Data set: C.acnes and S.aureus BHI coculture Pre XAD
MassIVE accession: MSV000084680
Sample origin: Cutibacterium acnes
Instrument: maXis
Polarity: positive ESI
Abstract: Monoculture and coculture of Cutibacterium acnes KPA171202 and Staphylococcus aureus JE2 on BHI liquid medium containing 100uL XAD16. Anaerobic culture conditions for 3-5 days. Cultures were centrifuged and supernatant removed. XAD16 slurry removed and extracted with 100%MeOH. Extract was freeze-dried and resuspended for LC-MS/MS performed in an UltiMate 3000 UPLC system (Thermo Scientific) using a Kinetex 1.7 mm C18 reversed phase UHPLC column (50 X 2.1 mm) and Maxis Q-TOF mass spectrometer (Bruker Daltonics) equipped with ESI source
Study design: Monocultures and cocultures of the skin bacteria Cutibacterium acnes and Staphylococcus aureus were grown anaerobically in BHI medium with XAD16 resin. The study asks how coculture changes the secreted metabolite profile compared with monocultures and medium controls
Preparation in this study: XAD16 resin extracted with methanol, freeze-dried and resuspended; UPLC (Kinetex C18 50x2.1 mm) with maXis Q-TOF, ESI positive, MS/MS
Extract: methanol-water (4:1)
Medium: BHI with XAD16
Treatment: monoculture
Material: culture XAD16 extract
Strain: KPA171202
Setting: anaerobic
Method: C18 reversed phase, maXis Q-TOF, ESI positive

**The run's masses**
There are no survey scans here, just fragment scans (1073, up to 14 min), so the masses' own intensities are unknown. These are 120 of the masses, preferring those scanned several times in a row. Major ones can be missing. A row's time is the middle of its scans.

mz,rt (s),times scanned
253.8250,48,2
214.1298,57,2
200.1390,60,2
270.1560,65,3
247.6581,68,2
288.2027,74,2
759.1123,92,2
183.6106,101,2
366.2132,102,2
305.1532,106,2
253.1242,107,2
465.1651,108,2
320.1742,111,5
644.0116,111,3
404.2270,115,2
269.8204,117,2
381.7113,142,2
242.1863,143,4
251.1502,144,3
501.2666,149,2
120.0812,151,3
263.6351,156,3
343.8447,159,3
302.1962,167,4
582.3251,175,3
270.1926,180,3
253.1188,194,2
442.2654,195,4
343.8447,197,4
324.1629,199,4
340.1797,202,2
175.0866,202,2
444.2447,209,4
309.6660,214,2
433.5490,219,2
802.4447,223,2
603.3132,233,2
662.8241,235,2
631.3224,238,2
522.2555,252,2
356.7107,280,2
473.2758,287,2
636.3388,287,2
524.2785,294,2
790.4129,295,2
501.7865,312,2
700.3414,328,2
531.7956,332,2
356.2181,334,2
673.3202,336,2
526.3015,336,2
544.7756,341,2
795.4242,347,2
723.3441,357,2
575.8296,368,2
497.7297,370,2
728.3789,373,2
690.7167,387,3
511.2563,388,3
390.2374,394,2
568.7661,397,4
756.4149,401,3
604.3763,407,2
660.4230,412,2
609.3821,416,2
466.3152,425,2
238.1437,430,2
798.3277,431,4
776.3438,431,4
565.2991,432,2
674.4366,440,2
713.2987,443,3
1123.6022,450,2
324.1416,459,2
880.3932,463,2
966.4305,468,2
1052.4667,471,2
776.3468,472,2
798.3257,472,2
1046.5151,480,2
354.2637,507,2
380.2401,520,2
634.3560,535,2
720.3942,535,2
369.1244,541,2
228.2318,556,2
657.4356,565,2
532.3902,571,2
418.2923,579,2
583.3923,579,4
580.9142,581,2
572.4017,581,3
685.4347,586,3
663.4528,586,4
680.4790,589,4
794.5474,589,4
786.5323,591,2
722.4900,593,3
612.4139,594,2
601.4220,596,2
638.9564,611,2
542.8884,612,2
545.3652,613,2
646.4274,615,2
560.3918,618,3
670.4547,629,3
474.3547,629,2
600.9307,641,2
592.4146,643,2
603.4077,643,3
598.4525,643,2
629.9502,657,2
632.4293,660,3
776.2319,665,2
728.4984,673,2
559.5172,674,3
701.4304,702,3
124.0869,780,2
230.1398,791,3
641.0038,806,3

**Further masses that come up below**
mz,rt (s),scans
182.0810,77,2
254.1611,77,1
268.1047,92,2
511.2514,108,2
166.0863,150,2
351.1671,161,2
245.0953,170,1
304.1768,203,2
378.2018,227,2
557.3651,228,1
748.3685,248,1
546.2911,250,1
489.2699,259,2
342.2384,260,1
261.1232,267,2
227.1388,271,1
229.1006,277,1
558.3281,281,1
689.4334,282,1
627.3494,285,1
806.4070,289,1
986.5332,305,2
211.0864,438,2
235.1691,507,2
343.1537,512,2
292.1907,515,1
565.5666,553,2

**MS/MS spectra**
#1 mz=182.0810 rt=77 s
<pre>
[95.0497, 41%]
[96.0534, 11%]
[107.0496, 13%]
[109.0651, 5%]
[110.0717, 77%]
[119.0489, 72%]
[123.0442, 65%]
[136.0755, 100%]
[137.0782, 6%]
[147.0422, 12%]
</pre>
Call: Best structure, with high confidence: Tyrosine, NC(Cc1ccc(O)cc1)C(=O)O (C9H11NO3, [M+H]+). Confidence 0.97.
Chance of each structure for C9H11NO3 [M+H]+: 97% Tyrosine, NC(Cc1ccc(O)cc1)C(=O)O; 3% not listed
Peak formulas, by exact mass: 136.0755 = C8H10NO+ tyrosine immonium; 123.0442 = C7H7O2+ (C2H5NO lost); 119.0489 = C8H7O+ (CH5NO2 lost); 109.0651 = C7H9O+ (piece *Cc1ccc(O)cc1); 107.0496 = C7H7O+ hydroxybenzyl; 95.0497 = C6H7O+ (piece *c1ccc(O)cc1)

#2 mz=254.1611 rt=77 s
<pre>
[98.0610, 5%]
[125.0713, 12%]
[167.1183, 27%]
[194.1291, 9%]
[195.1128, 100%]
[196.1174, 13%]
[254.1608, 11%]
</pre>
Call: [M+H]+ of C11H19N5O2; a weak lead is Verpacamide A, NC(N)=NCCCC1NC(=O)C2CCCN2C1=O or something close to it. Confidence 0.58. Class: Carboxylic acids and derivatives.
Peak formulas, by exact mass: 254.1608 = precursor; 195.1128 = C10H15N2O2+ (CH5N3 lost); 194.1291 = C10H16N3O+ (CH4N2O lost); 167.1183 = C9H15N2O+ (C2H5N3O lost); 125.0713 = C6H9N2O+ (C5H11N3O lost); 98.0610 = C5H8NO+ (C6H12N4O lost)

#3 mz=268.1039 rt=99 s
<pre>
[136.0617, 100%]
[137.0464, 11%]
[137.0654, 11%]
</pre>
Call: [M+H]+ of C10H13N5O4, probably Adenosine, Nc1ncnc2c1ncn2C1OC(CO)C(O)C1O. Confidence 0.90.
Chance of each structure for C10H13N5O4 [M+H]+: 90% Adenosine, Nc1ncnc2c1ncn2C1OC(CO)C(O)C1O; 10% not listed
Peak formulas, by exact mass: 137.0464 = C5H5N4O+ (C5H9NO3 lost); 136.0617 = C5H6N5+ protonated adenine

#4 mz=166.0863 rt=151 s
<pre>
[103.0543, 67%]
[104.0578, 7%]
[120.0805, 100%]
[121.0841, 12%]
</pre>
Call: Best structure, with high confidence: Phenylalanine, NC(Cc1ccccc1)C(=O)O (C9H11NO2, [M+H]+). Confidence 0.93.
Chance of each structure for C9H11NO2 [M+H]+: 93% Phenylalanine, NC(Cc1ccccc1)C(=O)O; 7% not listed
Peak formulas, by exact mass: 120.0805 = C8H10N+ phenylalanine immonium; 103.0543 = C8H7+ (CH5NO2 lost)

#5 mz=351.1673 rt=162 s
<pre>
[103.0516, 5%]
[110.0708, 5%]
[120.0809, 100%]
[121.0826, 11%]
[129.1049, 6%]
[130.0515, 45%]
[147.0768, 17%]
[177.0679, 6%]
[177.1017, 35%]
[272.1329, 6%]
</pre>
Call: [M+H]+ of C16H22N4O5; a weak lead is Gly-Phe-Gln, NCC(=O)NC(Cc1ccccc1)C(=O)NC(CCC(N)=O)C(=O)O or something close to it. Confidence 0.66.
Peak formulas, by exact mass: 177.1017 = C10H13N2O+ (C6H10N2O4 lost); 147.0768 = C5H11N2O3+; 120.0809 = C8H10N+; 110.0708 = C5H8N3+

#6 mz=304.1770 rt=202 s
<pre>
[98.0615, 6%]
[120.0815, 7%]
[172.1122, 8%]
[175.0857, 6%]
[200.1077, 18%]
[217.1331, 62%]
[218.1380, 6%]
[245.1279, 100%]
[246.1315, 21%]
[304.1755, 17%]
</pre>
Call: Likely N=C(N)NCCCC1NC(=O)C(Cc2ccccc2)NC1=O or a close isomer (C15H21N5O2, [M+H]+). Confidence 0.78.
Peak formulas, by exact mass: 304.1755 = precursor; 245.1279 = C14H17N2O2+ (CH5N3 lost); 217.1331 = C13H17N2O+ (C2H5N3O lost); 200.1077 = C13H14NO+ (C2H8N4O lost); 175.0857 = C10H11N2O+ (C5H11N3O lost); 172.1122 = C12H14N+ (C3H8N4O2 lost); 120.0815 = C8H10N+ (C7H12N4O2 lost)

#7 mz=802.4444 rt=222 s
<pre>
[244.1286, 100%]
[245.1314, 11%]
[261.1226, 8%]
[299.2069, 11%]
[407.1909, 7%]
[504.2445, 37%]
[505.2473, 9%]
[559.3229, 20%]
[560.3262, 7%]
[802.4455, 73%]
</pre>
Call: [M+H]+ of C38H59N9O10; a weak lead is CC(NC(=O)C(N)CCCCN)C(=O)NC(C(=O)N1CCCC1C(=O)NC(Cc1ccc(O)cc1)C(=O)N1CCCC1C(=O)NC(CCC(N)=O)C(=O)O)C(C)C or something close to it. Confidence 0.52. Class: Carboxylic acids and derivatives.
Peak formulas, by exact mass: 802.4455 = precursor; 504.2445 = C24H34N5O7+; 407.1909 = C18H31O10+; 299.2069 = C14H27N4O3+; 261.1226 = C14H17N2O3+; 244.1286 = C10H18N3O4+

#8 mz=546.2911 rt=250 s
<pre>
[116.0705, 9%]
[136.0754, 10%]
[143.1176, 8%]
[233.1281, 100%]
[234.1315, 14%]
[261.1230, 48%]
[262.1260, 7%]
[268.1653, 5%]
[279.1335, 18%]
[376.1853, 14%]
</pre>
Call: [M+H]+ of C27H39N5O7; a weak lead is CC(N)C(=O)NC(C(=O)N1CCCC1C(=O)NC(Cc1ccc(O)cc1)C(=O)N1CCCC1C(=O)O)C(C)C or something close to it. Confidence 0.64. Class: Polypeptides.
Peak formulas, by exact mass: 279.1335 = C14H19N2O4+; 268.1653 = C13H22N3O3+; 261.1230 = C14H17N2O3+; 233.1281 = C13H17N2O2+; 143.1176 = C7H15N2O+; 136.0754 = C8H10NO+; 116.0705 = C5H10NO2+

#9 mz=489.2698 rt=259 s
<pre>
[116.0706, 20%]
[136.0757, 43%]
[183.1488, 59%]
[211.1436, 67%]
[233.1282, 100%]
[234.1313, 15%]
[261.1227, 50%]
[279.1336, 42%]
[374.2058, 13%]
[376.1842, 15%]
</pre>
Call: [M+H]+ of C25H36N4O6; a weak lead is CC(C)CC(N)C(=O)N1CCCC1C(=O)NC(Cc1ccc(O)cc1)C(=O)N1CCCC1C(=O)O or something close to it. Confidence 0.53.
Chance of each structure for C25H36N4O6 [M+H]+: 34% CC(C)CC(N)C(=O)N1CCCC1C(=O)NC(Cc1ccc(O)cc1)C(=O)N1CCCC1C(=O)O; 6% CCC(C)C(N)C(=O)N1CCCC1C(=O)NC(Cc1ccc(O)cc1)C(=O)N1CCCC1C(=O)O (in silico); 60% not listed
Peak formulas, by exact mass: 279.1336 = C14H19N2O4+; 261.1227 = C14H17N2O3+; 233.1282 = C13H17N2O2+; 211.1436 = C11H19N2O2+; 183.1488 = C10H19N2O+; 136.0757 = C8H10NO+; 116.0706 = C5H10NO2+

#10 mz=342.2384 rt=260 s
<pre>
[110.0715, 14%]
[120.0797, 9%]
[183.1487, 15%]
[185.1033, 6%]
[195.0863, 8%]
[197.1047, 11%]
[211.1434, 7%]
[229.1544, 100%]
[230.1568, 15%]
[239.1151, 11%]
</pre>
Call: Likely diprotin A, CCC(C)C(N)C(=O)N1CCCC1C(=O)NC(C(=O)O)C(C)CC or a close isomer (C17H31N3O4, [M+H]+). Confidence 0.86.
Chance of each structure for C17H31N3O4 [M+H]+: 14% diprotin A, CCC(C)C(N)C(=O)N1CCCC1C(=O)NC(C(=O)O)C(C)CC; 3% Leu-Pro-Ile, CCC(C)C(NC(=O)C1CCCN1C(=O)C(N)CC(C)C)C(=O)O; 83% not listed
Peak formulas, by exact mass: 239.1151 = C12H17NO4+•; 229.1544 = C11H21N2O3+ (C6H11NO lost); 211.1434 = C11H19N2O2+ (C6H13NO2 lost); 197.1047 = C10H15NO3+•; 183.1487 = C10H19N2O+ (C7H13NO3 lost); 110.0715 = C5H8N3+

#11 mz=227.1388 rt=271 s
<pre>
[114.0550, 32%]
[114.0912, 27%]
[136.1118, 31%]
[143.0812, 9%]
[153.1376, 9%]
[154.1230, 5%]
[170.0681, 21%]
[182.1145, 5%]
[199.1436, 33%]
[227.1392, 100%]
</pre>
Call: [M+H]+ of C11H18N2O3; a weak lead is cyclo(L-Leu-L-4-Hyp), CC(C)CC1NC(=O)C2CC(O)CN2C1=O or something close to it. Confidence 0.57.
Chance of each structure for C11H18N2O3 [M+H]+: 14% cyclo(L-Leu-L-4-Hyp), CC(C)CC1NC(=O)C2CC(O)CN2C1=O; 6% CCC(C)C1NC(=O)C2CC(O)CN2C1=O; 80% not listed
Peak formulas, by exact mass: 227.1392 = precursor; 199.1436 = C10H19N2O2+ (CO lost); 170.0681 = C7H10N2O3+•; 154.1230 = C9H16NO+ (C2H3NO2 lost); 153.1376 = C9H17N2+ (C2H2O3 lost); 143.0812 = C6H11N2O2+ (C5H8O lost); 136.1118 = C9H14N+ (C2H5NO3 lost); 114.0912 = C6H12NO+ (C5H7NO2 lost); 114.0550 = C5H8NO2+ (C6H11NO lost)

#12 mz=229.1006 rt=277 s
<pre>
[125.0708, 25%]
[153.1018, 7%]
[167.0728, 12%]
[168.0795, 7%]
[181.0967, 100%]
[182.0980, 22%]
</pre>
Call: [M+H]+ of C10H16N2O2S; a weak lead is cyclo(methionylpropyl), CSCCC1NC(=O)C2CCCN2C1=O or something close to it. Confidence 0.59.
Peak formulas, by exact mass: 181.0967 = C9H13N2O2+ (CH4S lost); 153.1018 = C8H13N2O+ (C2H4OS lost); 125.0708 = C6H9N2O+ (C4H8OS lost)

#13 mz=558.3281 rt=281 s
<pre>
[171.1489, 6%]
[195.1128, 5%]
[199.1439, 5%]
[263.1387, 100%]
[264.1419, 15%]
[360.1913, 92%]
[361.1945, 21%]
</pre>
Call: Likely CC(C)C(N)C(=O)NC(C(=O)N1CCCC1C(=O)N1CCCC1C(=O)NC(Cc1ccccc1)C(=O)O)C(C)C or a close isomer (C29H43N5O6, [M+H]+). Confidence 0.78.
Peak formulas, by exact mass: 360.1913 = C19H26N3O4+ (C10H18N2O2 lost); 263.1387 = C14H19N2O3+; 199.1439 = C10H19N2O2+; 195.1128 = C10H15N2O2+; 171.1489 = C9H19N2O+

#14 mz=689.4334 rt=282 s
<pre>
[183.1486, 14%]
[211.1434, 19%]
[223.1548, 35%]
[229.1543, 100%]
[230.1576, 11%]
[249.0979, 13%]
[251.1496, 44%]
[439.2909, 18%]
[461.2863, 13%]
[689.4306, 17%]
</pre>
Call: [M+H]+ of C34H56N8O7; a weak lead is CC(C)CC(NC(=O)C1CCCN1C(=O)C(CC(C)C)NC(=O)C1CCCN1C(=O)C(CC(C)C)NC(=O)C(N)Cc1cnc[nH]1)C(=O)O or something close to it. Confidence 0.51.
Chance of each structure for C34H56N8O7 [M+H]+: 31% CC(C)CC(NC(=O)C1CCCN1C(=O)C(CC(C)C)NC(=O)C1CCCN1C(=O)C(CC(C)C)NC(=O)C(N)Cc1cnc[nH]1)C(=O)O; 4% CC(C)CC(N)C(=O)NC(Cc1cnc[nH]1)C(=O)NC(CC(C)C)C(=O)N1CCCC1C(=O)NC(CC(C)C)C(=O)N1CCCC1C(=O)O; 65% not listed
Peak formulas, by exact mass: 689.4306 = precursor; 461.2863 = C23H37N6O4+; 439.2909 = C22H39N4O5+; 249.0979 = C11H13N4O3+; 229.1543 = C11H21N2O3+; 211.1434 = C11H19N2O2+; 183.1486 = C10H19N2O+

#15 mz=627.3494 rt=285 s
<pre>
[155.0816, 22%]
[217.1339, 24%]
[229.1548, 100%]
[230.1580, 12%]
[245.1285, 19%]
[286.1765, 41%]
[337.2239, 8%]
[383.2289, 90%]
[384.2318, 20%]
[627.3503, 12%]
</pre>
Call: Likely Isoleucine, L-prolyl-phenylalanyl-prolylglycyl-prolyl-, CCC(C)C(NC(=O)C1CCCN1C(=O)CNC(=O)C1CCCN1C(=O)C(Cc1ccccc1)NC(=O)C1CCCN1)C(=O)O or a close isomer (C32H46N6O7, [M+H]+). Confidence 0.71.
Peak formulas, by exact mass: 627.3503 = precursor; 383.2289 = C18H31N4O5+; 337.2239 = C17H29N4O3+; 286.1765 = C13H24N3O4+; 245.1285 = C14H17N2O2+; 229.1548 = C11H21N2O3+; 217.1339 = C13H17N2O+; 155.0816 = C7H11N2O2+

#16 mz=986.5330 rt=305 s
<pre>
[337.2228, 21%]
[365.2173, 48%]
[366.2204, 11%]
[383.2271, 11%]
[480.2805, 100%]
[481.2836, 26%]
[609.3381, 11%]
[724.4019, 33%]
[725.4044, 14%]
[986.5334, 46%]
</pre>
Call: [M+H]+ of C51H71N9O11; a weak lead is CCC(C)C(NC(=O)C1CCCN1C(=O)CNC(=O)C1CCCN1C(=O)C(Cc1ccccc1)NC(=O)C1CCCN1C(=O)C(Cc1ccc(O)cc1)NC(=O)C(N)C(C)C)C(=O)N1CCCC1C(=O)O or something close to it. Confidence 0.53.
Peak formulas, by exact mass: 986.5334 = precursor; 383.2271 = C17H35O9+

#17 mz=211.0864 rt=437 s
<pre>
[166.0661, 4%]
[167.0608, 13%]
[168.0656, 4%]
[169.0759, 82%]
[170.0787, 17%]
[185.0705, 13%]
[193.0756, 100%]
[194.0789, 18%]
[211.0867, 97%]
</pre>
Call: Putatively 1-acetyl beta carboline (C13H10N2O, [M+H]+): c1cc2c([nH]c3ccccc32)c(C(C)=O)n1.
Peak formulas, by exact mass: 211.0867 = precursor; 193.0756 = C13H9N2+ (H2O lost); 185.0705 = C11H9N2O+ (C2H2 lost); 169.0759 = C11H9N2+ (C2H2O lost); 167.0608 = C11H7N2+ (C2H4O lost); 166.0661 = C12H8N+ (CH3NO lost)

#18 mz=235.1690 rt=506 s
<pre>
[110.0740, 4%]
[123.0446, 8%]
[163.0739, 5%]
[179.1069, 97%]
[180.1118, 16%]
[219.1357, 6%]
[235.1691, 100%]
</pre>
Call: [M+H]+ of C15H22O2, probably 3,5-Ditert-butyl-4-hydroxybenzaldehyde, CC(C)(C)c1cc(C=O)cc(C(C)(C)C)c1O. A better scan would help confirm this. Confidence 0.74.
Chance of each structure for C15H22O2 [M+H]+: 74% 3,5-Ditert-butyl-4-hydroxybenzaldehyde, CC(C)(C)c1cc(C=O)cc(C(C)(C)C)c1O; 11% 3,5-Di-tert-butylsalicylaldehyde, CC(C)(C)c1cc(C=O)c(O)c(C(C)(C)C)c1; 15% not listed
Peak formulas, by exact mass: 235.1691 = precursor; 179.1069 = C11H15O2+ (piece *c1cc(C=O)cc(C(C)(C)C)c1O); 123.0446 = C7H7O2+ (C8H16 lost)

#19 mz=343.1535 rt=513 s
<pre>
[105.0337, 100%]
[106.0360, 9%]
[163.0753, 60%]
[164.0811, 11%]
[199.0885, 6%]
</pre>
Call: Tentatively Di(propylene glycol) dibenzoate, CC(COCC(C)OC(=O)c1ccccc1)OC(=O)c1ccccc1 (C20H22O5, [M+H]+). Confidence 0.51.
Chance of each structure for C20H22O5 [M+H]+: 51% Di(propylene glycol) dibenzoate, CC(COCC(C)OC(=O)c1ccccc1)OC(=O)c1ccccc1; 11% 2-(2-benzoyloxypropoxy)propyl benzoate, CC(COC(=O)c1ccccc1)OCC(C)OC(=O)c1ccccc1; 7% 3-(3-benzoyloxypropoxy)propyl benzoate, O=C(OCCCOCCCOC(=O)c1ccccc1)c1ccccc1; 6% 2-(1-benzoyloxypropan-2-yloxy)propyl benzoate, CC(COC(=O)c1ccccc1)OC(C)COC(=O)c1ccccc1; 25% not listed
Peak formulas, by exact mass: 163.0753 = C10H11O2+ (C10H12O3 lost); 105.0337 = C7H5O+

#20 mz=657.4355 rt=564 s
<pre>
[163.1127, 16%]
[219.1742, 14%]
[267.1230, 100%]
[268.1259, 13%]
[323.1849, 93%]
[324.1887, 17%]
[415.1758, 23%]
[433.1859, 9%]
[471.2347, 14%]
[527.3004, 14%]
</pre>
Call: Tentatively CC(C)(C)c1cc(CCC(=O)OCC(CO)(CO)COC(=O)CCc2cc(C(C)(C)C)c(O)c(C(C)(C)C)c2)cc(C(C)(C)C)c1O (C39H60O8, [M+H]+). Confidence 0.65. Class: Benzene and substituted derivatives.
Chance of each structure for C39H60O8 [M+H]+: 65% CC(C)(C)c1cc(CCC(=O)OCC(CO)(CO)COC(=O)CCc2cc(C(C)(C)C)c(O)c(C(C)(C)C)c2)cc(C(C)(C)C)c1O; 7% CC(C)(C)c1cc(CCC(=O)OCC(C)(COC(=O)CCc2cc(C(C)(C)C)c(O)c(C(C)(C)C)c2)C(O)O)cc(C(C)(C)C)c1O; 28% not listed
Peak formulas, by exact mass: 527.3004 = C31H43O7+ (C8H18O lost); 433.1859 = C23H29O8+; 415.1758 = C23H27O7+; 323.1849 = C18H27O5+; 267.1230 = C14H19O5+; 219.1742 = C15H23O+; 163.1127 = C11H15O+

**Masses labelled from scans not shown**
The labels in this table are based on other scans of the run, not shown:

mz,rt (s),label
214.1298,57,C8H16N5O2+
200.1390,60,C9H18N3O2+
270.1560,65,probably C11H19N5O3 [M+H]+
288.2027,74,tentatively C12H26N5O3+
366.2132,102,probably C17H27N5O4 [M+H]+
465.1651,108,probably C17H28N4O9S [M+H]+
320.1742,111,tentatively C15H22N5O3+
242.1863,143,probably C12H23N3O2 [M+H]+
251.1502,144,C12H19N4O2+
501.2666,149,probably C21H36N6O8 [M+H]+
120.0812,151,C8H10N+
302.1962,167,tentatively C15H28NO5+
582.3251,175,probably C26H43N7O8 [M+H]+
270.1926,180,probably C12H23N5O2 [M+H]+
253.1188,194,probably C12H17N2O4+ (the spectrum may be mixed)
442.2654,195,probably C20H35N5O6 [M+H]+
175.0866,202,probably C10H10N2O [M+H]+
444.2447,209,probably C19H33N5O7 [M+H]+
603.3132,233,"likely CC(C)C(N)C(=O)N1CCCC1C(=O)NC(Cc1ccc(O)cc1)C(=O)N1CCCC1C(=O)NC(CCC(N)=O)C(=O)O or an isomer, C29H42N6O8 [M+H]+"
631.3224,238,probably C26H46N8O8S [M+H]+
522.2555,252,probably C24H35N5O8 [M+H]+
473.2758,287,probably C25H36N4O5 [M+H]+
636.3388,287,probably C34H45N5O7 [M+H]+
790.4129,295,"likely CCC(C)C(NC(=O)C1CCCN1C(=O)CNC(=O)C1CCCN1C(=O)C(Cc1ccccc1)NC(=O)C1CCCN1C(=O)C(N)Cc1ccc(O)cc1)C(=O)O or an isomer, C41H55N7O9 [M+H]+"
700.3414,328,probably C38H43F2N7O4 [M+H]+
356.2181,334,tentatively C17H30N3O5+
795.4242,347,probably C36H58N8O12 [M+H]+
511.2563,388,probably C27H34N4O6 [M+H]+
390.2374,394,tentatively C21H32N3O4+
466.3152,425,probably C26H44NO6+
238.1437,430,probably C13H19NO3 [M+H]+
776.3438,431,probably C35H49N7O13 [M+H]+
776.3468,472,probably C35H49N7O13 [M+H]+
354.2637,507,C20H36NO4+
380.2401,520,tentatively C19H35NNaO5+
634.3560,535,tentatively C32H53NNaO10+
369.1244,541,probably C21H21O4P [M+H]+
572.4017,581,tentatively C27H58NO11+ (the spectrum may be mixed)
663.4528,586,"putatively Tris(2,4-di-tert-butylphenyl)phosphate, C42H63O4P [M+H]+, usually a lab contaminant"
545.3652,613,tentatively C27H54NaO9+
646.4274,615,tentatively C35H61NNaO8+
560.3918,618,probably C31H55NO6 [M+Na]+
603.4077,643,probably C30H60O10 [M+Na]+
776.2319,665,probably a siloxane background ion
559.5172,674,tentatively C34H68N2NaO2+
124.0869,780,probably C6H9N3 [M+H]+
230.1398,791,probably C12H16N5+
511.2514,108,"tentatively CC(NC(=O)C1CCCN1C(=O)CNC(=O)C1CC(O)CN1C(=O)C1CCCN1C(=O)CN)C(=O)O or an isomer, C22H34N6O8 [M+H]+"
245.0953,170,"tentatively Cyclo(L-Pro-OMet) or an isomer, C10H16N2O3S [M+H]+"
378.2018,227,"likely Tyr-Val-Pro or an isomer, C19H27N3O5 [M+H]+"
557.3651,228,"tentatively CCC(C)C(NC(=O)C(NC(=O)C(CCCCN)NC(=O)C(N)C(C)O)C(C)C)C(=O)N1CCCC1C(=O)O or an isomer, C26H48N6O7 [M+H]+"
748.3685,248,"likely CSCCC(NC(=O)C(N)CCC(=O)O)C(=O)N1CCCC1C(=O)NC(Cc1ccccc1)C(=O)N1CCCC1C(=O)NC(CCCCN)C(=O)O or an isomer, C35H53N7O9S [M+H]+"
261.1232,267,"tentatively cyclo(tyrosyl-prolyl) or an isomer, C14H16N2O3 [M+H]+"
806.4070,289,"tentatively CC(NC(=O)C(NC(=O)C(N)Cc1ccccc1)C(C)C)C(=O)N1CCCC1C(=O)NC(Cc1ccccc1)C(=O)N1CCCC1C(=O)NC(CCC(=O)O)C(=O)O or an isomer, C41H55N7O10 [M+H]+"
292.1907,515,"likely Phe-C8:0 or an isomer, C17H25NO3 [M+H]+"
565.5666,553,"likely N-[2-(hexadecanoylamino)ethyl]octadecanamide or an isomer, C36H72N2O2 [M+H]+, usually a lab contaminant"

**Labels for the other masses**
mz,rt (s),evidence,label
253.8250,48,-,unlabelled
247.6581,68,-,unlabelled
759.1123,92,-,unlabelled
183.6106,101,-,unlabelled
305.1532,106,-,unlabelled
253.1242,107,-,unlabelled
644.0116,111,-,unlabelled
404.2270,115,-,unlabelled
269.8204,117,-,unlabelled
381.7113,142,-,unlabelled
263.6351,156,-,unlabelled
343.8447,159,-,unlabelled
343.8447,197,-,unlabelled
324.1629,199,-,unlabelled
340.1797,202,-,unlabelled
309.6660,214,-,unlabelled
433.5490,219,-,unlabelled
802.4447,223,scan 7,"tentatively CC(NC(=O)C(N)CCCCN)C(=O)NC(C(=O)N1CCCC1C(=O)NC(Cc1ccc(O)cc1)C(=O)N1CCCC1C(=O)NC(CCC(N)=O)C(=O)O)C(C)C or an isomer, C38H59N9O10 [M+H]+"
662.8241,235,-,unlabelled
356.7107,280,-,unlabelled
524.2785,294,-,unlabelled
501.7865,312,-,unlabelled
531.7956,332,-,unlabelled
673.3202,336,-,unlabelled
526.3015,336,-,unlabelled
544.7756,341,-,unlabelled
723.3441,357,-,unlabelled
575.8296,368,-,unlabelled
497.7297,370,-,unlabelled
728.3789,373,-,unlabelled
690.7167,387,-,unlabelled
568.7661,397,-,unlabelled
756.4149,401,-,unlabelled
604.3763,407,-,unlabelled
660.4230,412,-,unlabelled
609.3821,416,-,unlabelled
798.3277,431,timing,probably [M+Na]+ of the molecule that gives 776.3438 (C35H49N7O13)
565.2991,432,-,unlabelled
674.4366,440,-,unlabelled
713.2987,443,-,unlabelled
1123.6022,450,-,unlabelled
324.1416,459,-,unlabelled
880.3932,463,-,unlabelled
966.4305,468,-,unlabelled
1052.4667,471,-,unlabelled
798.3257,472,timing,probably [M+Na]+ of the molecule that gives 776.3468 (C35H49N7O13)
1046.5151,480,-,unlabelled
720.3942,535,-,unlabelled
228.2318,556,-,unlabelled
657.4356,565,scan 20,"tentatively CC(C)(C)c1cc(CCC(=O)OCC(CO)(CO)COC(=O)CCc2cc(C(C)(C)C)c(O)c(C(C)(C)C)c2)cc(C(C)(C)C)c1O, C39H60O8 [M+H]+, usually a lab contaminant"
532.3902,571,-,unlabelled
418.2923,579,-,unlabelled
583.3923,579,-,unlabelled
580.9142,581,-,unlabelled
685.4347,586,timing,"probably [M+Na]+ of the molecule that gives 663.4528 (putatively Tris(2,4-di-tert-butylphenyl)phosphate), usually a lab contaminant"
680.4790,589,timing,"probably [M+NH4]+ of the molecule that gives 663.4528 (putatively Tris(2,4-di-tert-butylphenyl)phosphate), usually a lab contaminant"
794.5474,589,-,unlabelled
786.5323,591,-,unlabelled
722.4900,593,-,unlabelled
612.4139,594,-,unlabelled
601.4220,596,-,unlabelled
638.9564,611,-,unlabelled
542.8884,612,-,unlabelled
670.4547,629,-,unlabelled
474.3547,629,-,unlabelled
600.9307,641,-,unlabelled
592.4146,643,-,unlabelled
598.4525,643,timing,probably [M+NH4]+ of the molecule that gives 603.4077 (C30H60O10)
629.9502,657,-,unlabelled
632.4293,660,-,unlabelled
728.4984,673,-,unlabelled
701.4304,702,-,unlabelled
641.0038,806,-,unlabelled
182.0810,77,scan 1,"Tyrosine, C9H11NO3 [M+H]+"
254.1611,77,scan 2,"tentatively Verpacamide A or an isomer, C11H19N5O2 [M+H]+"
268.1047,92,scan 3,"likely Adenosine, C10H13N5O4 [M+H]+"
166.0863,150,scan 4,"Phenylalanine, C9H11NO2 [M+H]+"
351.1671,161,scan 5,"tentatively Gly-Phe-Gln or an isomer, C16H22N4O5 [M+H]+"
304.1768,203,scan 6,"likely N=C(N)NCCCC1NC(=O)C(Cc2ccccc2)NC1=O or an isomer, C15H21N5O2 [M+H]+"
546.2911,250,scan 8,"tentatively CC(N)C(=O)NC(C(=O)N1CCCC1C(=O)NC(Cc1ccc(O)cc1)C(=O)N1CCCC1C(=O)O)C(C)C or an isomer, C27H39N5O7 [M+H]+"
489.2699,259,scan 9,"tentatively CC(C)CC(N)C(=O)N1CCCC1C(=O)NC(Cc1ccc(O)cc1)C(=O)N1CCCC1C(=O)O or an isomer, C25H36N4O6 [M+H]+"
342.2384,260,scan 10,"likely diprotin A or an isomer, C17H31N3O4 [M+H]+"
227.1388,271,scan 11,"tentatively cyclo(L-Leu-L-4-Hyp) or an isomer, C11H18N2O3 [M+H]+"
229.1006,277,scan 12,"tentatively cyclo(methionylpropyl) or an isomer, C10H16N2O2S [M+H]+"
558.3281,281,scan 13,"likely CC(C)C(N)C(=O)NC(C(=O)N1CCCC1C(=O)N1CCCC1C(=O)NC(Cc1ccccc1)C(=O)O)C(C)C or an isomer, C29H43N5O6 [M+H]+"
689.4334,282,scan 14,"tentatively CC(C)CC(NC(=O)C1CCCN1C(=O)C(CC(C)C)NC(=O)C1CCCN1C(=O)C(CC(C)C)NC(=O)C(N)Cc1cnc[nH]1)C(=O)O or an isomer, C34H56N8O7 [M+H]+"
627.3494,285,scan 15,"likely Isoleucine, L-prolyl-phenylalanyl-prolylglycyl-prolyl- or an isomer, C32H46N6O7 [M+H]+"
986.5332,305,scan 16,"tentatively CCC(C)C(NC(=O)C1CCCN1C(=O)CNC(=O)C1CCCN1C(=O)C(Cc1ccccc1)NC(=O)C1CCCN1C(=O)C(Cc1ccc(O)cc1)NC(=O)C(N)C(C)C)C(=O)N1CCCC1C(=O)O or an isomer, C51H71N9O11 [M+H]+"
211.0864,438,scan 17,"putatively 1-acetyl beta carboline, C13H10N2O [M+H]+"
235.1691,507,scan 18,"likely 3,5-Ditert-butyl-4-hydroxybenzaldehyde, C15H22O2 [M+H]+, usually a lab contaminant"
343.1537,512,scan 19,"tentatively Di(propylene glycol) dibenzoate, C20H22O5 [M+H]+, usually a lab contaminant"

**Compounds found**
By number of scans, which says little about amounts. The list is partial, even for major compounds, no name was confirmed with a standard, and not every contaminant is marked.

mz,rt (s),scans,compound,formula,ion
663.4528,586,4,"putatively Tris(2,4-di-tert-butylphenyl)phosphate, usually a lab contaminant",C42H63O4P,[M+H]+
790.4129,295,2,likely CCC(C)C(NC(=O)C1CCCN1C(=O)CNC(=O)C1CCCN1C(=O)C(Cc1ccccc1)NC(=O)C1CCCN1C(=O)C(N)Cc1ccc(O)cc1)C(=O)O or an isomer,C41H55N7O9,[M+H]+
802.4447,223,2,tentatively CC(NC(=O)C(N)CCCCN)C(=O)NC(C(=O)N1CCCC1C(=O)NC(Cc1ccc(O)cc1)C(=O)N1CCCC1C(=O)NC(CCC(N)=O)C(=O)O)C(C)C or an isomer,C38H59N9O10,[M+H]+
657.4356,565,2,"tentatively CC(C)(C)c1cc(CCC(=O)OCC(CO)(CO)COC(=O)CCc2cc(C(C)(C)C)c(O)c(C(C)(C)C)c2)cc(C(C)(C)C)c1O, usually a lab contaminant",C39H60O8,[M+H]+
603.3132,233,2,likely CC(C)C(N)C(=O)N1CCCC1C(=O)NC(Cc1ccc(O)cc1)C(=O)N1CCCC1C(=O)NC(CCC(N)=O)C(=O)O or an isomer,C29H42N6O8,[M+H]+
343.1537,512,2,"tentatively Di(propylene glycol) dibenzoate, usually a lab contaminant",C20H22O5,[M+H]+
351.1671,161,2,tentatively Gly-Phe-Gln or an isomer,C16H22N4O5,[M+H]+
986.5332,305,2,tentatively CCC(C)C(NC(=O)C1CCCN1C(=O)CNC(=O)C1CCCN1C(=O)C(Cc1ccccc1)NC(=O)C1CCCN1C(=O)C(Cc1ccc(O)cc1)NC(=O)C(N)C(C)C)C(=O)N1CCCC1C(=O)O or an isomer,C51H71N9O11,[M+H]+
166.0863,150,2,Phenylalanine,C9H11NO2,[M+H]+
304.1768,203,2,likely N=C(N)NCCCC1NC(=O)C(Cc2ccccc2)NC1=O or an isomer,C15H21N5O2,[M+H]+
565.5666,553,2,"likely N-[2-(hexadecanoylamino)ethyl]octadecanamide or an isomer, usually a lab contaminant",C36H72N2O2,[M+H]+
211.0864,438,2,putatively 1-acetyl beta carboline,C13H10N2O,[M+H]+
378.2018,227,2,likely Tyr-Val-Pro or an isomer,C19H27N3O5,[M+H]+
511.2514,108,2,tentatively CC(NC(=O)C1CCCN1C(=O)CNC(=O)C1CC(O)CN1C(=O)C1CCCN1C(=O)CN)C(=O)O or an isomer,C22H34N6O8,[M+H]+
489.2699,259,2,tentatively CC(C)CC(N)C(=O)N1CCCC1C(=O)NC(Cc1ccc(O)cc1)C(=O)N1CCCC1C(=O)O or an isomer,C25H36N4O6,[M+H]+
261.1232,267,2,tentatively cyclo(tyrosyl-prolyl) or an isomer,C14H16N2O3,[M+H]+
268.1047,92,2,likely Adenosine,C10H13N5O4,[M+H]+
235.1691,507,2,"likely 3,5-Ditert-butyl-4-hydroxybenzaldehyde, usually a lab contaminant",C15H22O2,[M+H]+
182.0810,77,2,Tyrosine,C9H11NO3,[M+H]+
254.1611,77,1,tentatively Verpacamide A or an isomer,C11H19N5O2,[M+H]+
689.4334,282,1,tentatively CC(C)CC(NC(=O)C1CCCN1C(=O)C(CC(C)C)NC(=O)C1CCCN1C(=O)C(CC(C)C)NC(=O)C(N)Cc1cnc[nH]1)C(=O)O or an isomer,C34H56N8O7,[M+H]+
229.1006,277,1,tentatively cyclo(methionylpropyl) or an isomer,C10H16N2O2S,[M+H]+
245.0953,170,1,tentatively Cyclo(L-Pro-OMet) or an isomer,C10H16N2O3S,[M+H]+
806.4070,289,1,tentatively CC(NC(=O)C(NC(=O)C(N)Cc1ccccc1)C(C)C)C(=O)N1CCCC1C(=O)NC(Cc1ccccc1)C(=O)N1CCCC1C(=O)NC(CCC(=O)O)C(=O)O or an isomer,C41H55N7O10,[M+H]+
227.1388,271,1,tentatively cyclo(L-Leu-L-4-Hyp) or an isomer,C11H18N2O3,[M+H]+
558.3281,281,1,likely CC(C)C(N)C(=O)NC(C(=O)N1CCCC1C(=O)N1CCCC1C(=O)NC(Cc1ccccc1)C(=O)O)C(C)C or an isomer,C29H43N5O6,[M+H]+
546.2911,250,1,tentatively CC(N)C(=O)NC(C(=O)N1CCCC1C(=O)NC(Cc1ccc(O)cc1)C(=O)N1CCCC1C(=O)O)C(C)C or an isomer,C27H39N5O7,[M+H]+
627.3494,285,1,"likely Isoleucine, L-prolyl-phenylalanyl-prolylglycyl-prolyl- or an isomer",C32H46N6O7,[M+H]+
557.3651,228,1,tentatively CCC(C)C(NC(=O)C(NC(=O)C(CCCCN)NC(=O)C(N)C(C)O)C(C)C)C(=O)N1CCCC1C(=O)O or an isomer,C26H48N6O7,[M+H]+
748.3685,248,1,likely CSCCC(NC(=O)C(N)CCC(=O)O)C(=O)N1CCCC1C(=O)NC(Cc1ccccc1)C(=O)N1CCCC1C(=O)NC(CCCCN)C(=O)O or an isomer,C35H53N7O9S,[M+H]+
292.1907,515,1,likely Phe-C8:0 or an isomer,C17H25NO3,[M+H]+
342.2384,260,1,likely diprotin A or an isomer,C17H31N3O4,[M+H]+